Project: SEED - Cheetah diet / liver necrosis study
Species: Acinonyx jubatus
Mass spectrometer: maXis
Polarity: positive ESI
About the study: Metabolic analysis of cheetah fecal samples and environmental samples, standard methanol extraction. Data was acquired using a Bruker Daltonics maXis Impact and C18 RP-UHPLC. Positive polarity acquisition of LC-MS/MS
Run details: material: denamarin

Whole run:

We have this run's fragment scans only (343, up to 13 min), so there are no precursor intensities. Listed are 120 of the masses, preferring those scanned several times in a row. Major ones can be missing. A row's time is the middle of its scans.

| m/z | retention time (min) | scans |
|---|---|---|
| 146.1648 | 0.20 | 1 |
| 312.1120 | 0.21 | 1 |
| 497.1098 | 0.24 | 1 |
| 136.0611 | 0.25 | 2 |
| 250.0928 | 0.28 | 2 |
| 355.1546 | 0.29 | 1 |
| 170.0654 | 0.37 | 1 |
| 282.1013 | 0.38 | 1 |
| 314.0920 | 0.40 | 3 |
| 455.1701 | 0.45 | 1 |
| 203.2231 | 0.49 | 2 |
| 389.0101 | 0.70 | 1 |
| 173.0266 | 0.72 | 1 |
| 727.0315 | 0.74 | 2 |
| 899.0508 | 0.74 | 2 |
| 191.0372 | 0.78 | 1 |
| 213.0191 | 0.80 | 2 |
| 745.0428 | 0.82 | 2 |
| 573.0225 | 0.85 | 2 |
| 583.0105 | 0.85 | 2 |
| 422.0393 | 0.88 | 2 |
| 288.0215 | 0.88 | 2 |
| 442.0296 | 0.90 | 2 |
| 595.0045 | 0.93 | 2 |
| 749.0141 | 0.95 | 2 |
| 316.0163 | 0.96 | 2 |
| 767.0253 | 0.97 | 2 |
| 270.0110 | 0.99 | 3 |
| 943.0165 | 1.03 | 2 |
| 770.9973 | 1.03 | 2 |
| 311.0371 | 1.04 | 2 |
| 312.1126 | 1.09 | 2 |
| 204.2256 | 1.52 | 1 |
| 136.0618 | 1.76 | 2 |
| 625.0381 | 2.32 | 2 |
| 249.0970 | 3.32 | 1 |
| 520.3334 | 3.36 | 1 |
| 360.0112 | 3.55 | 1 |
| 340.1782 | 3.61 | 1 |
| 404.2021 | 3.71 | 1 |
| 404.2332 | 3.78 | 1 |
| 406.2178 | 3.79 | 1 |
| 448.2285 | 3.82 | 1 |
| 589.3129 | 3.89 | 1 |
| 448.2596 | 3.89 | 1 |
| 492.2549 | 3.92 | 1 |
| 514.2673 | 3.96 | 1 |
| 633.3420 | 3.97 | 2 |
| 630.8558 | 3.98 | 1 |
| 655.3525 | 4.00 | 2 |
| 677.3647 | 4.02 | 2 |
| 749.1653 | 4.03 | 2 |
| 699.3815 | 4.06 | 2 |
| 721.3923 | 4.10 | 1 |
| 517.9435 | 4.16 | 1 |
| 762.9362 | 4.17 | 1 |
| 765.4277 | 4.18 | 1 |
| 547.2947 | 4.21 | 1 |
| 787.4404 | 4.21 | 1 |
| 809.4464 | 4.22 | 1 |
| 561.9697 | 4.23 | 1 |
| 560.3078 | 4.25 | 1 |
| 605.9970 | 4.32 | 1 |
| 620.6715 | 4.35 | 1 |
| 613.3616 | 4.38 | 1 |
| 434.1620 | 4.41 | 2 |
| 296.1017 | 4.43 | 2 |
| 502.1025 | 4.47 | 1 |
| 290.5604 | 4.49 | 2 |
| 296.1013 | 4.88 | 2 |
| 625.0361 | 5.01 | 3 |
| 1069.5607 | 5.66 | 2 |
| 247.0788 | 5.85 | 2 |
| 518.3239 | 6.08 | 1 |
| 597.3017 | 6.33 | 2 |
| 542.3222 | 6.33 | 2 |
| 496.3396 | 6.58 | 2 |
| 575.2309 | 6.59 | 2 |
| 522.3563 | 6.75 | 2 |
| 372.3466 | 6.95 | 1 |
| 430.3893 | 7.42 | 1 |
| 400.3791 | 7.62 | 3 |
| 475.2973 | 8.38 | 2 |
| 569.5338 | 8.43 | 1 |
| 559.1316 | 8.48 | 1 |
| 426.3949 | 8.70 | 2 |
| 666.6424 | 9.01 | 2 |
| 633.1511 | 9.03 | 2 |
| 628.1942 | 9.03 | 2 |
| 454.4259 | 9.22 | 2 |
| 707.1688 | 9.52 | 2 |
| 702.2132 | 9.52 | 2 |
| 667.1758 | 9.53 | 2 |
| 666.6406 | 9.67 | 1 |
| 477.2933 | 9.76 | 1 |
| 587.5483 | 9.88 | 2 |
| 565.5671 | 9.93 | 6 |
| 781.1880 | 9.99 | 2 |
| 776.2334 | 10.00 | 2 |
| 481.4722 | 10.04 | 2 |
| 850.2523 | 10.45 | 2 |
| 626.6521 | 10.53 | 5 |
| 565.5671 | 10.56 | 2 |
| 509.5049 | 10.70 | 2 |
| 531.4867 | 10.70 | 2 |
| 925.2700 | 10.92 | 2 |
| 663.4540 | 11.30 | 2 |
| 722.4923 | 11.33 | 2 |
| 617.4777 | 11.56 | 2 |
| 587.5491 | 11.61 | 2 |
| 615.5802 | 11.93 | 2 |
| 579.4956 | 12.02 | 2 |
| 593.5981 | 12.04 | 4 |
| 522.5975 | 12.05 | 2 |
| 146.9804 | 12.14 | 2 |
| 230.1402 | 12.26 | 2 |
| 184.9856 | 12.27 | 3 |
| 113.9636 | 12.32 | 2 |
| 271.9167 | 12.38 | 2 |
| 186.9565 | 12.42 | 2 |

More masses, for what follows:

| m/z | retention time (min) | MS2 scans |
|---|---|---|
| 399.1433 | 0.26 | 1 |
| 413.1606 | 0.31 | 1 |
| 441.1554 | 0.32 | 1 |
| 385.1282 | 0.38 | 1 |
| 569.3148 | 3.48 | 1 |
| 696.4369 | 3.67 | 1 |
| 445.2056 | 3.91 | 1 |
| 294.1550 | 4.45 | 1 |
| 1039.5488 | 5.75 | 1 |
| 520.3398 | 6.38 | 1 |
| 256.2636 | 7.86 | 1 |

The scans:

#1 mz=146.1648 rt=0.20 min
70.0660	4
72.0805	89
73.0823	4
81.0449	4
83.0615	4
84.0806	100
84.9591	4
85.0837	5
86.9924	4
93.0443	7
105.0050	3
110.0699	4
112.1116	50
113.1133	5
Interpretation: Likely spermidine, NCCCCNCCCN (C7H19N3, [M+H]+). Some main peaks are unassigned, so the spectrum may be mixed.

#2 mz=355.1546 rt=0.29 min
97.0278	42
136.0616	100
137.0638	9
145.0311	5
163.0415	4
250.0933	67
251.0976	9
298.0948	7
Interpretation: Likely S-Adenosylmethioninamine, C[S+](CCCN)CC1OC(n2cnc3c(N)ncnc32)C(O)C1O (C14H23N6O3S, [M]+). Class: 5'-deoxyribonucleosides.
Peak assignments: 250.0933 C10H12N5O3+ (*CC1OC(n2cnc3c(N)ncnc32)C(O)C1O); 145.0311 C6H9O2S+; 136.0616 C5H6N5+ protonated adenine; 97.0278 C5H5O2+
Possible structures for C14H23N6O3S [M]+ (probability): S-Adenosylmethioninamine, C[S+](CCCN)CC1OC(n2cnc3c(N)ncnc32)C(O)C1O 80%; something else 20%

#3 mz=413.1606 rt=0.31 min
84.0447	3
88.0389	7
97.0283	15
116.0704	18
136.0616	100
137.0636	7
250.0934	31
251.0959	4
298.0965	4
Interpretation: Tentatively COC(=O)C(N)CC[S+](C)CC1OC(n2cnc3c(N)ncnc32)C(O)C1O (C16H25N6O5S, [M]+). Class: 5'-deoxyribonucleosides.
Peak assignments: 250.0934 C10H12N5O3+; 136.0616 C5H6N5+; 116.0704 C5H10NO2+; 97.0283 C5H5O2+; 88.0389 C3H6NO2+
Possible structures (probability): COC(=O)C(N)CC[S+](C)CC1OC(n2cnc3c(N)ncnc32)C(O)C1O as [M]+ 56%; CC[S+](CCC(N)C(=O)[O-])CC1OC(n2cnc3c(N)ncnc32)C(O)C1O as [M+H]+ 9%; C[S+](CCC(C)(N)C(=O)[O-])CC1OC(n2cnc3c(N)ncnc32)C(O)C1O as [M+H]+ 4%; something else 31%

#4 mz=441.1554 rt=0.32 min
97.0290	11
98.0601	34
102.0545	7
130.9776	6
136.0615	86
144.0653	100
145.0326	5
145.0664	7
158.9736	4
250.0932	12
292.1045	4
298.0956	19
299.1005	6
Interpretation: Tentatively CC(=O)NC(CC[S+](C)CC1OC(n2cnc3c(N)ncnc32)C(O)C1O)C(=O)O (C17H25N6O6S, [M]+). Class: 5'-deoxyribonucleosides.
Peak assignments: 298.0956 C11H16N5O3S+; 250.0932 C10H12N5O3+; 145.0326 C6H9O2S+; 144.0653 C6H10NO3+; 136.0615 C5H6N5+; 102.0545 C4H8NO2+; 98.0601 C5H8NO+; 97.0290 C5H5O2+
Possible structures for C17H25N6O6S [M]+ (probability): CC(=O)NC(CC[S+](C)CC1OC(n2cnc3c(N)ncnc32)C(O)C1O)C(=O)O 67%; C[S+](CCCC(=O)NCC(=O)O)CC1OC(n2cnc3c(N)ncnc32)C(O)C1O (in silico) 3%; something else 30%

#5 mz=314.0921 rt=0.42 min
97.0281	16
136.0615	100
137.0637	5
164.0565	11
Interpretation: Neutral formula C11H15N5O4S ([M+H]+); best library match 5'-Deoxy-5'-(methylsulfinyl)adenosine, SMILES CS(=O)CC1OC(n2cnc3c(N)ncnc32)C(O)C1O. Class: Nucleosides, nucleotides, and analogues > 5'-deoxyribonucleosides.
Peak assignments: 164.0565 C6H6N5O+; 136.0615 C5H6N5+ protonated adenine; 97.0281 C5H5O2+

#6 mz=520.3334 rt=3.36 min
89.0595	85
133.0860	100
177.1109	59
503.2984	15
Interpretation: [M+NH4]+ of C22H46O12: undecaethylene glycol, OCCOCCOCCOCCOCCOCCOCCOCCOCCOCCOCCO. Class: Organooxygen compounds.
Peak assignments: 133.0860 C6H13O3+ (*CCOCCOCCO); 89.0595 C4H9O2+ (*CCOCCO)
Possible structures for C22H46O12 [M+NH4]+ (probability): undecaethylene glycol, OCCOCCOCCOCCOCCOCCOCCOCCOCCOCCOCCO 95%; something else 5%

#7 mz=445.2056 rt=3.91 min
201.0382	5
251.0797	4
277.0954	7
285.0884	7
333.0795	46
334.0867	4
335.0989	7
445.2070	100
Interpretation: Tentatively 1-Octen-3-yl primeveroside, C=CC(CCCCC)OC1OC(COC2OCC(O)C(O)C2O)C(O)C(O)C1O or a related isomer (C19H34O10, [M+Na]+). Class: Fatty Acyls.
Peak assignments: 445.2070 C19H34NaO10+ (precursor); 333.0795 C11H18NaO10+
Possible structures for C19H34O10 [M+Na]+ (probability): 1-Octen-3-yl primeveroside, C=CC(CCCCC)OC1OC(COC2OCC(O)C(O)C2O)C(O)C(O)C1O 33%; something else 67%

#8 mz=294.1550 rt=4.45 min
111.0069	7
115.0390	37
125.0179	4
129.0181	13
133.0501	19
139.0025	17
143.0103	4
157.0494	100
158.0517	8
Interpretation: Likely Triethyl citrate, CCOC(=O)CC(O)(CC(=O)OCC)C(=O)OCC (C12H20O7, [M+NH4]+). Class: Carboxylic acids and derivatives.
Peak assignments: 157.0494 C7H9O4+; 133.0501 C5H9O4+; 129.0181 C5H5O4+; 115.0390 C5H7O3+; 111.0069 C5H3O3+
Possible structures for C12H20O7 [M+NH4]+ (probability): Triethyl citrate, CCOC(=O)CC(O)(CC(=O)OCC)C(=O)OCC 84%; something else 16%

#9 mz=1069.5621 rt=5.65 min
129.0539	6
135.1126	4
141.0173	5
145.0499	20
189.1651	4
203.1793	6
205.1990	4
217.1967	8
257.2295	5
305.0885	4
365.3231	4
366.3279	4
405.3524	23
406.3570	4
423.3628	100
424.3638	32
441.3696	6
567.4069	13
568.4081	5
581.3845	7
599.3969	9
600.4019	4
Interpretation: Tentatively Soyasaponin bg, CC1=C(O)C(=O)CC(OC2CC(C)(C)CC3C4=CCC5C6(C)CCC(OC7OC(C(=O)O)C(O)C(O)C7OC7OC(CO)C(O)C(O)C7OC7OC(C)C(O)C(O)C7O)C(C)(CO)C6CCC5(C)C4(C)CCC23C)O1 or a related isomer (C54H84O21, [M+H]+).
Peak assignments: 423.3628 C30H47O+; 405.3524 C30H45+; 305.0885 C12H17O9+; 203.1793 C15H23+; 145.0499 C6H9O4+; 141.0173 C6H5O4+; 129.0539 C6H9O3+

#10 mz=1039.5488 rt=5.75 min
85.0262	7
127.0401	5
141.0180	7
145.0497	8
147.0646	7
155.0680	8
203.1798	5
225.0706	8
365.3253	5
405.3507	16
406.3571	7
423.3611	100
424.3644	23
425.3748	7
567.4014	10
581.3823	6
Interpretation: Likely 3-Rha(1-2)Ara(1-2)GluA-22-DDMP Soyasaponenol B (NMR), CC1=C(O)C(=O)CC(OC2CC(C)(C)CC3C4=CCC5C6(C)CCC(OC7OC(C(=O)O)C(O)C(O)C7OC7OCC(O)C(O)C7OC7OC(C)C(O)C(O)C7O)C(C)(CO)C6CCC5(C)C4(C)CCC23C)O1 or a close isomer (C53H82O20, [M+H]+). Class: Organooxygen compounds.
Peak assignments: 581.3823 C36H53O6+; 423.3611 C30H47O+; 405.3507 C30H45+; 203.1798 C15H23+; 147.0646 C6H11O4+; 145.0497 C6H9O4+; 141.0180 C6H5O4+

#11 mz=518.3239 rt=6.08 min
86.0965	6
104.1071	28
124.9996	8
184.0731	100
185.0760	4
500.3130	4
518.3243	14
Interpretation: Lipid: LPC 18:3 (C26H48NO7P, [M+H]+).
Peak assignments: 518.3243 C26H49NO7P+ (precursor); 184.0731 C5H15NO4P+; 124.9996 C2H6O4P+; 104.1071 C5H14NO+; 86.0965 C5H12N+

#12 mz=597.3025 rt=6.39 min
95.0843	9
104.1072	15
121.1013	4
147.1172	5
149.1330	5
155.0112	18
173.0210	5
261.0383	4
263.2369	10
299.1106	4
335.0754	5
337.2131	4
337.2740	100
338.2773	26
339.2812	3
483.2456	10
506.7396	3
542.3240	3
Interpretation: A weak lead: LPI 18:2, C27H49O12P, [M+H]+.
Peak assignments: 337.2740 C21H37O3+; 337.2131 C16H34O5P+; 335.0754 C9H20O11P+; 263.2369 C18H31O+; 173.0210 C3H10O6P+; 155.0112 C3H8O5P+; 149.1330 C11H17+; 147.1172 C11H15+; 121.1013 C9H13+

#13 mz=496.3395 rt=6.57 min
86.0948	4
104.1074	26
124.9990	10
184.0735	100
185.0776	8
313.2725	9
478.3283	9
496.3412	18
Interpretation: LPC 16:0, C24H50NO7P, [M+H]+; lysophosphatidylcholine by its class-specific fragments.
Peak assignments: 496.3412 C24H51NO7P+ (precursor); 478.3283 C24H49NO6P+ loss of H2O; 313.2725 C19H37O3+; 184.0735 C5H15NO4P+; 124.9990 C2H6O4P+; 104.1074 C5H14NO+

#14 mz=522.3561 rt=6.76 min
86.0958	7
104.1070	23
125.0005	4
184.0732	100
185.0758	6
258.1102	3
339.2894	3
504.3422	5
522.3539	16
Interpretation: lysophosphatidylcholine; LPC 18:1; C26H52NO7P; [M+H]+.
Peak assignments: 522.3539 C26H53NO7P+ (precursor); 504.3422 C26H51NO6P+ loss of H2O; 184.0732 C5H15NO4P+; 125.0005 C2H6O4P+; 104.1070 C5H14NO+; 86.0958 C5H12N+

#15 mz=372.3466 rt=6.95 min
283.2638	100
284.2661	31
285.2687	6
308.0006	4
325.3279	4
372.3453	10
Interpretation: Tentatively 2-hexadecanoyloxyethyl-(2-hydroxyethyl)-dimethylazanium, CCCCCCCCCCCCCCCC(=O)OCC[N+](C)(C)CCO or a related isomer (C22H46NO3, [M]+). This scan alone may not settle the call.
Peak assignments: 372.3453 C22H46NO3+ (precursor); 283.2638 C18H35O2+ loss of C4H11NO

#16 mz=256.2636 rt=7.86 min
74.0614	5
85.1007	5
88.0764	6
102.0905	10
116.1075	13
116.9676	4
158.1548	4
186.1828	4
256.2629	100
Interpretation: Likely amylamine-C11:0, CCCCCCCCCCC(=O)NCCCCC or a close isomer (C16H33NO, [M+H]+). Class: Fatty Acyls.
Peak assignments: 256.2629 C16H34NO+ (precursor); 158.1548 C9H20NO+ loss of C7H14; 116.1075 C6H14NO+; 102.0905 C5H12NO+; 88.0764 C4H10NO+; 85.1007 C6H13+

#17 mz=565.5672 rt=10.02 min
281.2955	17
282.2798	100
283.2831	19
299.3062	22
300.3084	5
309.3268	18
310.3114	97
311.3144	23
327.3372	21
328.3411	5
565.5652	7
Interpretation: Likely N-[2-(hexadecanoylamino)ethyl]octadecanamide, CCCCCCCCCCCCCCCCCC(=O)NCCNC(=O)CCCCCCCCCCCCCCC or a close isomer (C36H72N2O2, [M+H]+). Class: Fatty Acyls.
Peak assignments: 565.5652 C36H73N2O2+ (precursor); 327.3372 C20H43N2O+; 310.3114 C20H40NO+; 309.3268 C20H41N2+; 299.3062 C18H39N2O+; 282.2798 C18H36NO+; 281.2955 C18H37N2+

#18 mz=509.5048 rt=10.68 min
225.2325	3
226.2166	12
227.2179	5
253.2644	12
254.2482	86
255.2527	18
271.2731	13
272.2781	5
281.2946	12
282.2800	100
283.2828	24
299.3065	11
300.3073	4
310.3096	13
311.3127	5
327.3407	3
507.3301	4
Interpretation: Tentatively N-[2-(tetradecanoylamino)ethyl]hexadecanamide, CCCCCCCCCCCCCCCC(=O)NCCNC(=O)CCCCCCCCCCCCC or a related isomer (C32H64N2O2, [M+H]+). Class: Fatty Acyls.
Peak assignments: 310.3096 C20H40NO+; 299.3065 C18H39N2O+; 282.2800 C18H36NO+; 281.2946 C18H37N2+; 271.2731 C16H35N2O+; 254.2482 C16H32NO+; 253.2644 C16H33N2+; 226.2166 C14H28NO+

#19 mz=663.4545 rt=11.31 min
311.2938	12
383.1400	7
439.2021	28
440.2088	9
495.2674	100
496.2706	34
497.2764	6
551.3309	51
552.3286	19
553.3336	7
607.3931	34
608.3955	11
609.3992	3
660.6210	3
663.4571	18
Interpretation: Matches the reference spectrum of Tris(2,4-di-tert-butylphenyl)phosphate. Formula C42H63O4P, ion [M+H]+, structure CC(C)(C)c1ccc(OP(=O)(Oc2ccc(C(C)(C)C)cc2C(C)(C)C)Oc2ccc(C(C)(C)C)cc2C(C)(C)C)c(C(C)(C)C)c1. Belongs to Organic acids and derivatives / Organic phosphoric acids and derivatives.
Peak assignments: 663.4571 C42H64O4P+ (precursor); 607.3931 C38H56O4P+ loss of C4H8; 551.3309 C34H48O4P+; 495.2674 C30H40O4P+; 439.2021 C26H32O4P+; 383.1400 C22H24O4P+

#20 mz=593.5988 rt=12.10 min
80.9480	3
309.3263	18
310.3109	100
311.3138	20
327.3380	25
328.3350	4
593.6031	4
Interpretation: Likely CCCCCCCCCCCCCCCCCC(=O)NCCNC(=O)CCCCCCCCCCCCCCCCC or a close isomer (C38H76N2O2, [M+H]+). Class: Fatty Acyls.
Peak assignments: 593.6031 C38H77N2O2+ (precursor); 327.3380 C20H43N2O+; 310.3109 C20H40NO+; 309.3263 C20H41N2+

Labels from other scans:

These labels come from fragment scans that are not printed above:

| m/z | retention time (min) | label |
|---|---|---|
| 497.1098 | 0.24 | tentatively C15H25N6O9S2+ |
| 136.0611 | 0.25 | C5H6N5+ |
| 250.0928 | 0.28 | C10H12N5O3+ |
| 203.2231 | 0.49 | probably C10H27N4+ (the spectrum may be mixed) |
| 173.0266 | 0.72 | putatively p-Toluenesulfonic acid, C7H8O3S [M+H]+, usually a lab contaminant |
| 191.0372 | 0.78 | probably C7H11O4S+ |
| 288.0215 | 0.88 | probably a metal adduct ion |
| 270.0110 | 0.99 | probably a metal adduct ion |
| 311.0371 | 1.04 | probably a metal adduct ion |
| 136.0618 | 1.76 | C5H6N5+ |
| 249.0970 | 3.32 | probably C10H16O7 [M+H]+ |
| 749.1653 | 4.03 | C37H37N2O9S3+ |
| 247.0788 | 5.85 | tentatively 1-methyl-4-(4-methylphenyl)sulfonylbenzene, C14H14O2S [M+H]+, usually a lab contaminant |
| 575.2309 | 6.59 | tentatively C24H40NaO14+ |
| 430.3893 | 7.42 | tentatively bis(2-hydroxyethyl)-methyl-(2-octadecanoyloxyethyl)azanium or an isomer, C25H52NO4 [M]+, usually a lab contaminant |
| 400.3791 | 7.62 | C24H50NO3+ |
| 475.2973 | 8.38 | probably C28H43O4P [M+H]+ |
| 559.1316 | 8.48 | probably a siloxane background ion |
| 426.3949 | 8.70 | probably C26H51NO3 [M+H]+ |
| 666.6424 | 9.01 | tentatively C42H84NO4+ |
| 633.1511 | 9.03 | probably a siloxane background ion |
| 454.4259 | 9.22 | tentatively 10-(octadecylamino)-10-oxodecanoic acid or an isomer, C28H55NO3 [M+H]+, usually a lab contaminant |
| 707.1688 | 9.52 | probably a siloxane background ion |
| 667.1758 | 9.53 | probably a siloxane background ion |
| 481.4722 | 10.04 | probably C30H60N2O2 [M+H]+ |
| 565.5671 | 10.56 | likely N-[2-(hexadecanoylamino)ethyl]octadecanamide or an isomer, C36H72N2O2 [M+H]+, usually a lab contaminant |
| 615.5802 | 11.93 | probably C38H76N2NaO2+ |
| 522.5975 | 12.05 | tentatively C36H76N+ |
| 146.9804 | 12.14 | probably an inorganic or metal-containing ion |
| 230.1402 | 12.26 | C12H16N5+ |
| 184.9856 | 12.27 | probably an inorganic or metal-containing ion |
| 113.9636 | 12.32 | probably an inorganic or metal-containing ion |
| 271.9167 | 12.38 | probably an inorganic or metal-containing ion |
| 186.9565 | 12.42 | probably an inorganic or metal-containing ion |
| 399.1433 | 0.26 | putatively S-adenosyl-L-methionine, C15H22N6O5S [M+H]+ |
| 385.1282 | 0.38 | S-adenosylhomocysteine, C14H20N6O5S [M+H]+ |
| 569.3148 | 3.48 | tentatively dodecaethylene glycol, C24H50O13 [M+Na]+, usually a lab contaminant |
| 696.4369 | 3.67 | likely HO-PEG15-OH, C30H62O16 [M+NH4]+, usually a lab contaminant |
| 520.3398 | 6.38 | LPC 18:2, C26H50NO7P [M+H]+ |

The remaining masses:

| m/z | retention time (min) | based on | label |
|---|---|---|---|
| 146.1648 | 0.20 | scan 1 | likely spermidine, C7H19N3 [M+H]+ (the spectrum may be mixed) |
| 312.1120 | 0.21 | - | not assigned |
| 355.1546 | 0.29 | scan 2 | likely S-Adenosylmethioninamine, C14H23N6O3S [M]+ |
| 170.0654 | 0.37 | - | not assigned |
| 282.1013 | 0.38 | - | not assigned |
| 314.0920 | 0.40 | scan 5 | putatively 5'-Deoxy-5'-(methylsulfinyl)adenosine, C11H15N5O4S [M+H]+ |
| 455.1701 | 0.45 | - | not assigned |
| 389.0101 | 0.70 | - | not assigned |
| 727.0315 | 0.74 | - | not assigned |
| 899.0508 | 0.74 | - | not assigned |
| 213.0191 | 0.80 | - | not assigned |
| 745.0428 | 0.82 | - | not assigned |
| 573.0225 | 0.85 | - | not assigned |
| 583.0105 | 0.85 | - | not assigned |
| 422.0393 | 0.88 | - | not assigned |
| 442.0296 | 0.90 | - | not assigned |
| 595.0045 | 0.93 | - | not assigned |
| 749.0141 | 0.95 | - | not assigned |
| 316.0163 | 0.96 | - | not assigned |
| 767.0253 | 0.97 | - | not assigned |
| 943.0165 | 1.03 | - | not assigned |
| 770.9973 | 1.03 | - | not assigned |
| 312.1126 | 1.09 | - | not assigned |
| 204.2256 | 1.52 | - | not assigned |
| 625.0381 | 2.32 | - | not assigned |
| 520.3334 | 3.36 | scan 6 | undecaethylene glycol, C22H46O12 [M+NH4]+, usually a lab contaminant |
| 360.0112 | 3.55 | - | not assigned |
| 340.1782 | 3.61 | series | probably a PEG-type polymer or detergent, one of a series 44.026 Da apart in neutral mass |
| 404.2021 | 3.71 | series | probably a PEG-type polymer or detergent, one of a series 44.026 Da apart in neutral mass |
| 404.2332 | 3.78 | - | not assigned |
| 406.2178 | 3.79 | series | probably a PEG-type polymer or detergent, one of a series 44.026 Da apart in neutral mass |
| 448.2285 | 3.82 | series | probably a PEG-type polymer or detergent, one of a series 44.026 Da apart in neutral mass |
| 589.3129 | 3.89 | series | probably a PEG-type polymer or detergent, one of a series 44.026 Da apart in neutral mass |
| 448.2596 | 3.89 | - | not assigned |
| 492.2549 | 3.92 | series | probably a PEG-type polymer or detergent, one of a series 44.026 Da apart in neutral mass |
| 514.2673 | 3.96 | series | probably a PEG-type polymer or detergent, one of a series 44.026 Da apart in neutral mass |
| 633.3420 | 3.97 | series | probably a PEG-type polymer or detergent, one of a series 44.026 Da apart in neutral mass |
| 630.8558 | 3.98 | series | probably a PEG-type polymer or detergent, one of a series 44.026 Da apart in neutral mass |
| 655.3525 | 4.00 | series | probably a PEG-type polymer or detergent, one of a series 44.026 Da apart in neutral mass |
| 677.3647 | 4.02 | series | probably a PEG-type polymer or detergent, one of a series 44.026 Da apart in neutral mass |
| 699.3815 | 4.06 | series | probably a PEG-type polymer or detergent, one of a series 44.026 Da apart in neutral mass |
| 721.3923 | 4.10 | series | probably a PEG-type polymer or detergent, one of a series 44.026 Da apart in neutral mass |
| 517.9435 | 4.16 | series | probably a PEG-type polymer or detergent, one of a series 44.026 Da apart in neutral mass |
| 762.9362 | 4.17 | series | probably a PEG-type polymer or detergent, one of a series 44.026 Da apart in neutral mass |
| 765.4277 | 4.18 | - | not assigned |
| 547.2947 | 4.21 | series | probably a PEG-type polymer or detergent, one of a series 44.026 Da apart in neutral mass |
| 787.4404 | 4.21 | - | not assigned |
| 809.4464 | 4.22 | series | probably a PEG-type polymer or detergent, one of a series 44.026 Da apart in neutral mass |
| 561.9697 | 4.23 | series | probably a PEG-type polymer or detergent, one of a series 44.026 Da apart in neutral mass |
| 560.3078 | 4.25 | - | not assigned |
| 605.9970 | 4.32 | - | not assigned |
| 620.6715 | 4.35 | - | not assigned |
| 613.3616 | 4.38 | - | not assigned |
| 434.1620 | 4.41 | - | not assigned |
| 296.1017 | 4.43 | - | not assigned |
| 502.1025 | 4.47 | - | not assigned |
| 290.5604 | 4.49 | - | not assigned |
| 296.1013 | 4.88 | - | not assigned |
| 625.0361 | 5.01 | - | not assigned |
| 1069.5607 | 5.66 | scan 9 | tentatively Soyasaponin bg or an isomer, C54H84O21 [M+H]+ |
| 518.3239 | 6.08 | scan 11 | LPC 18:3, C26H48NO7P [M+H]+ |
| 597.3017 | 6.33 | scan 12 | tentatively LPI 18:2, C27H49O12P [M+H]+ |
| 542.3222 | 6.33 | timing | probably [M+Na]+ of the molecule that gives 520.3398 (LPC 18:2) |
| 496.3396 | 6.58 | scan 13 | LPC 16:0, C24H50NO7P [M+H]+ |
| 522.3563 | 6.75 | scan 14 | LPC 18:1, C26H52NO7P [M+H]+ |
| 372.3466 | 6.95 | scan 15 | tentatively 2-hexadecanoyloxyethyl-(2-hydroxyethyl)-dimethylazanium or an isomer, C22H46NO3 [M]+ |
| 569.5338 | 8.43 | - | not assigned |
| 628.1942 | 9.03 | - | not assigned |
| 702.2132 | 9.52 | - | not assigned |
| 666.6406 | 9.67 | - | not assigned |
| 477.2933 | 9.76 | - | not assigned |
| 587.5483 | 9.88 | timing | probably [M+Na]+ of the molecule that gives 565.5671 (likely N-[2-(hexadecanoylamino)ethyl]octadecanamide or an isomer), usually a lab contaminant |
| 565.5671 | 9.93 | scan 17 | likely N-[2-(hexadecanoylamino)ethyl]octadecanamide or an isomer, C36H72N2O2 [M+H]+, usually a lab contaminant |
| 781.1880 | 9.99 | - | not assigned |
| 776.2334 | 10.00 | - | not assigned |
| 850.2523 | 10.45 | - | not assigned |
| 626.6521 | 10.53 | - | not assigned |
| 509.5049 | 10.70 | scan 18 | tentatively N-[2-(tetradecanoylamino)ethyl]hexadecanamide or an isomer, C32H64N2O2 [M+H]+, usually a lab contaminant |
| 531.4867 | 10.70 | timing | probably [M+Na]+ of the molecule that gives 509.5049 (C32H64N2O2), usually a lab contaminant |
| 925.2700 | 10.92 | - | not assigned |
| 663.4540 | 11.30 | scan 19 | putatively Tris(2,4-di-tert-butylphenyl)phosphate, C42H63O4P [M+H]+, usually a lab contaminant |
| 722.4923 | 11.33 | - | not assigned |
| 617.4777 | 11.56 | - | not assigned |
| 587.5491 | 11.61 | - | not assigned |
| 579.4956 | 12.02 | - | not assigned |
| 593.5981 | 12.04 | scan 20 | likely CCCCCCCCCCCCCCCCCC(=O)NCCNC(=O)CCCCCCCCCCCCCCCCC or an isomer, C38H76N2O2 [M+H]+, usually a lab contaminant |
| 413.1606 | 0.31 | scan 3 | tentatively COC(=O)C(N)CC[S+](C)CC1OC(n2cnc3c(N)ncnc32)C(O)C1O, C16H25N6O5S [M]+ |
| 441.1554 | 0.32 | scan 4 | tentatively CC(=O)NC(CC[S+](C)CC1OC(n2cnc3c(N)ncnc32)C(O)C1O)C(=O)O, C17H25N6O6S [M]+ |
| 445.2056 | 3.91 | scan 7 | tentatively 1-Octen-3-yl primeveroside or an isomer, C19H34O10 [M+Na]+ |
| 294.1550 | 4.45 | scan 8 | likely Triethyl citrate, C12H20O7 [M+NH4]+, usually a lab contaminant |
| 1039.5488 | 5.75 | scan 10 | likely 3-Rha(1-2)Ara(1-2)GluA-22-DDMP Soyasaponenol B (NMR) or an isomer, C53H82O20 [M+H]+ |
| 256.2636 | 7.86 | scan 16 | likely amylamine-C11:0 or an isomer, C16H33NO [M+H]+ |

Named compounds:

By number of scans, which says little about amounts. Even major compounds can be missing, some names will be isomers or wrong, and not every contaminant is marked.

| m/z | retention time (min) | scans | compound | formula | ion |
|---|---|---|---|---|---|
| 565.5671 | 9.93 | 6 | likely N-[2-(hexadecanoylamino)ethyl]octadecanamide or an isomer, usually a lab contaminant | C36H72N2O2 | [M+H]+ |
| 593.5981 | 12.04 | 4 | likely CCCCCCCCCCCCCCCCCC(=O)NCCNC(=O)CCCCCCCCCCCCCCCCC or an isomer, usually a lab contaminant | C38H76N2O2 | [M+H]+ |
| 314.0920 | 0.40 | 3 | putatively 5'-Deoxy-5'-(methylsulfinyl)adenosine | C11H15N5O4S | [M+H]+ |
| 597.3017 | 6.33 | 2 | tentatively LPI 18:2 | C27H49O12P | [M+H]+ |
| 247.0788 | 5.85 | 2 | tentatively 1-methyl-4-(4-methylphenyl)sulfonylbenzene, usually a lab contaminant | C14H14O2S | [M+H]+ |
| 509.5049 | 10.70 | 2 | tentatively N-[2-(tetradecanoylamino)ethyl]hexadecanamide or an isomer, usually a lab contaminant | C32H64N2O2 | [M+H]+ |
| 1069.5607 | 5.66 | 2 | tentatively Soyasaponin bg or an isomer | C54H84O21 | [M+H]+ |
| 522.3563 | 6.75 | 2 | LPC 18:1 | C26H52NO7P | [M+H]+ |
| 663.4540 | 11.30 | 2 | putatively Tris(2,4-di-tert-butylphenyl)phosphate, usually a lab contaminant | C42H63O4P | [M+H]+ |
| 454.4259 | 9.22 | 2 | tentatively 10-(octadecylamino)-10-oxodecanoic acid or an isomer, usually a lab contaminant | C28H55NO3 | [M+H]+ |
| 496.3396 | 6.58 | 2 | LPC 16:0 | C24H50NO7P | [M+H]+ |
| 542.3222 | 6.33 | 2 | LPC 18:2 | C26H50NO7P | probably [M+Na]+ |
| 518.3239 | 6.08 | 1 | LPC 18:3 | C26H48NO7P | [M+H]+ |
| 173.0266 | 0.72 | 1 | putatively p-Toluenesulfonic acid, usually a lab contaminant | C7H8O3S | [M+H]+ |
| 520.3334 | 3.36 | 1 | undecaethylene glycol, usually a lab contaminant | C22H46O12 | [M+NH4]+ |
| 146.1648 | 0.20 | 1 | likely spermidine (the spectrum may be mixed) | C7H19N3 | [M+H]+ |
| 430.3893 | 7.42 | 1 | tentatively bis(2-hydroxyethyl)-methyl-(2-octadecanoyloxyethyl)azanium or an isomer, usually a lab contaminant | C25H52NO4 | [M]+ |
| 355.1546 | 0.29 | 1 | likely S-Adenosylmethioninamine | C14H23N6O3S | [M]+ |
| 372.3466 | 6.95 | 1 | tentatively 2-hexadecanoyloxyethyl-(2-hydroxyethyl)-dimethylazanium or an isomer | C22H46NO3 | [M]+ |
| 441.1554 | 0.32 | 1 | tentatively CC(=O)NC(CC[S+](C)CC1OC(n2cnc3c(N)ncnc32)C(O)C1O)C(=O)O | C17H25N6O6S | [M]+ |
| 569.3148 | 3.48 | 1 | tentatively dodecaethylene glycol, usually a lab contaminant | C24H50O13 | [M+Na]+ |
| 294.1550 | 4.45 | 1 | likely Triethyl citrate, usually a lab contaminant | C12H20O7 | [M+NH4]+ |
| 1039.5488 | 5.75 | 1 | likely 3-Rha(1-2)Ara(1-2)GluA-22-DDMP Soyasaponenol B (NMR) or an isomer | C53H82O20 | [M+H]+ |
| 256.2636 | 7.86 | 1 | likely amylamine-C11:0 or an isomer | C16H33NO | [M+H]+ |
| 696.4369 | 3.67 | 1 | likely HO-PEG15-OH, usually a lab contaminant | C30H62O16 | [M+NH4]+ |
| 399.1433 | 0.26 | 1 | putatively S-adenosyl-L-methionine | C15H22N6O5S | [M+H]+ |
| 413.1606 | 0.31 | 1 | tentatively COC(=O)C(N)CC[S+](C)CC1OC(n2cnc3c(N)ncnc32)C(O)C1O | C16H25N6O5S | [M]+ |
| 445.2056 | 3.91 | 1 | tentatively 1-Octen-3-yl primeveroside or an isomer | C19H34O10 | [M+Na]+ |
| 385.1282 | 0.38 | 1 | S-adenosylhomocysteine | C14H20N6O5S | [M+H]+ |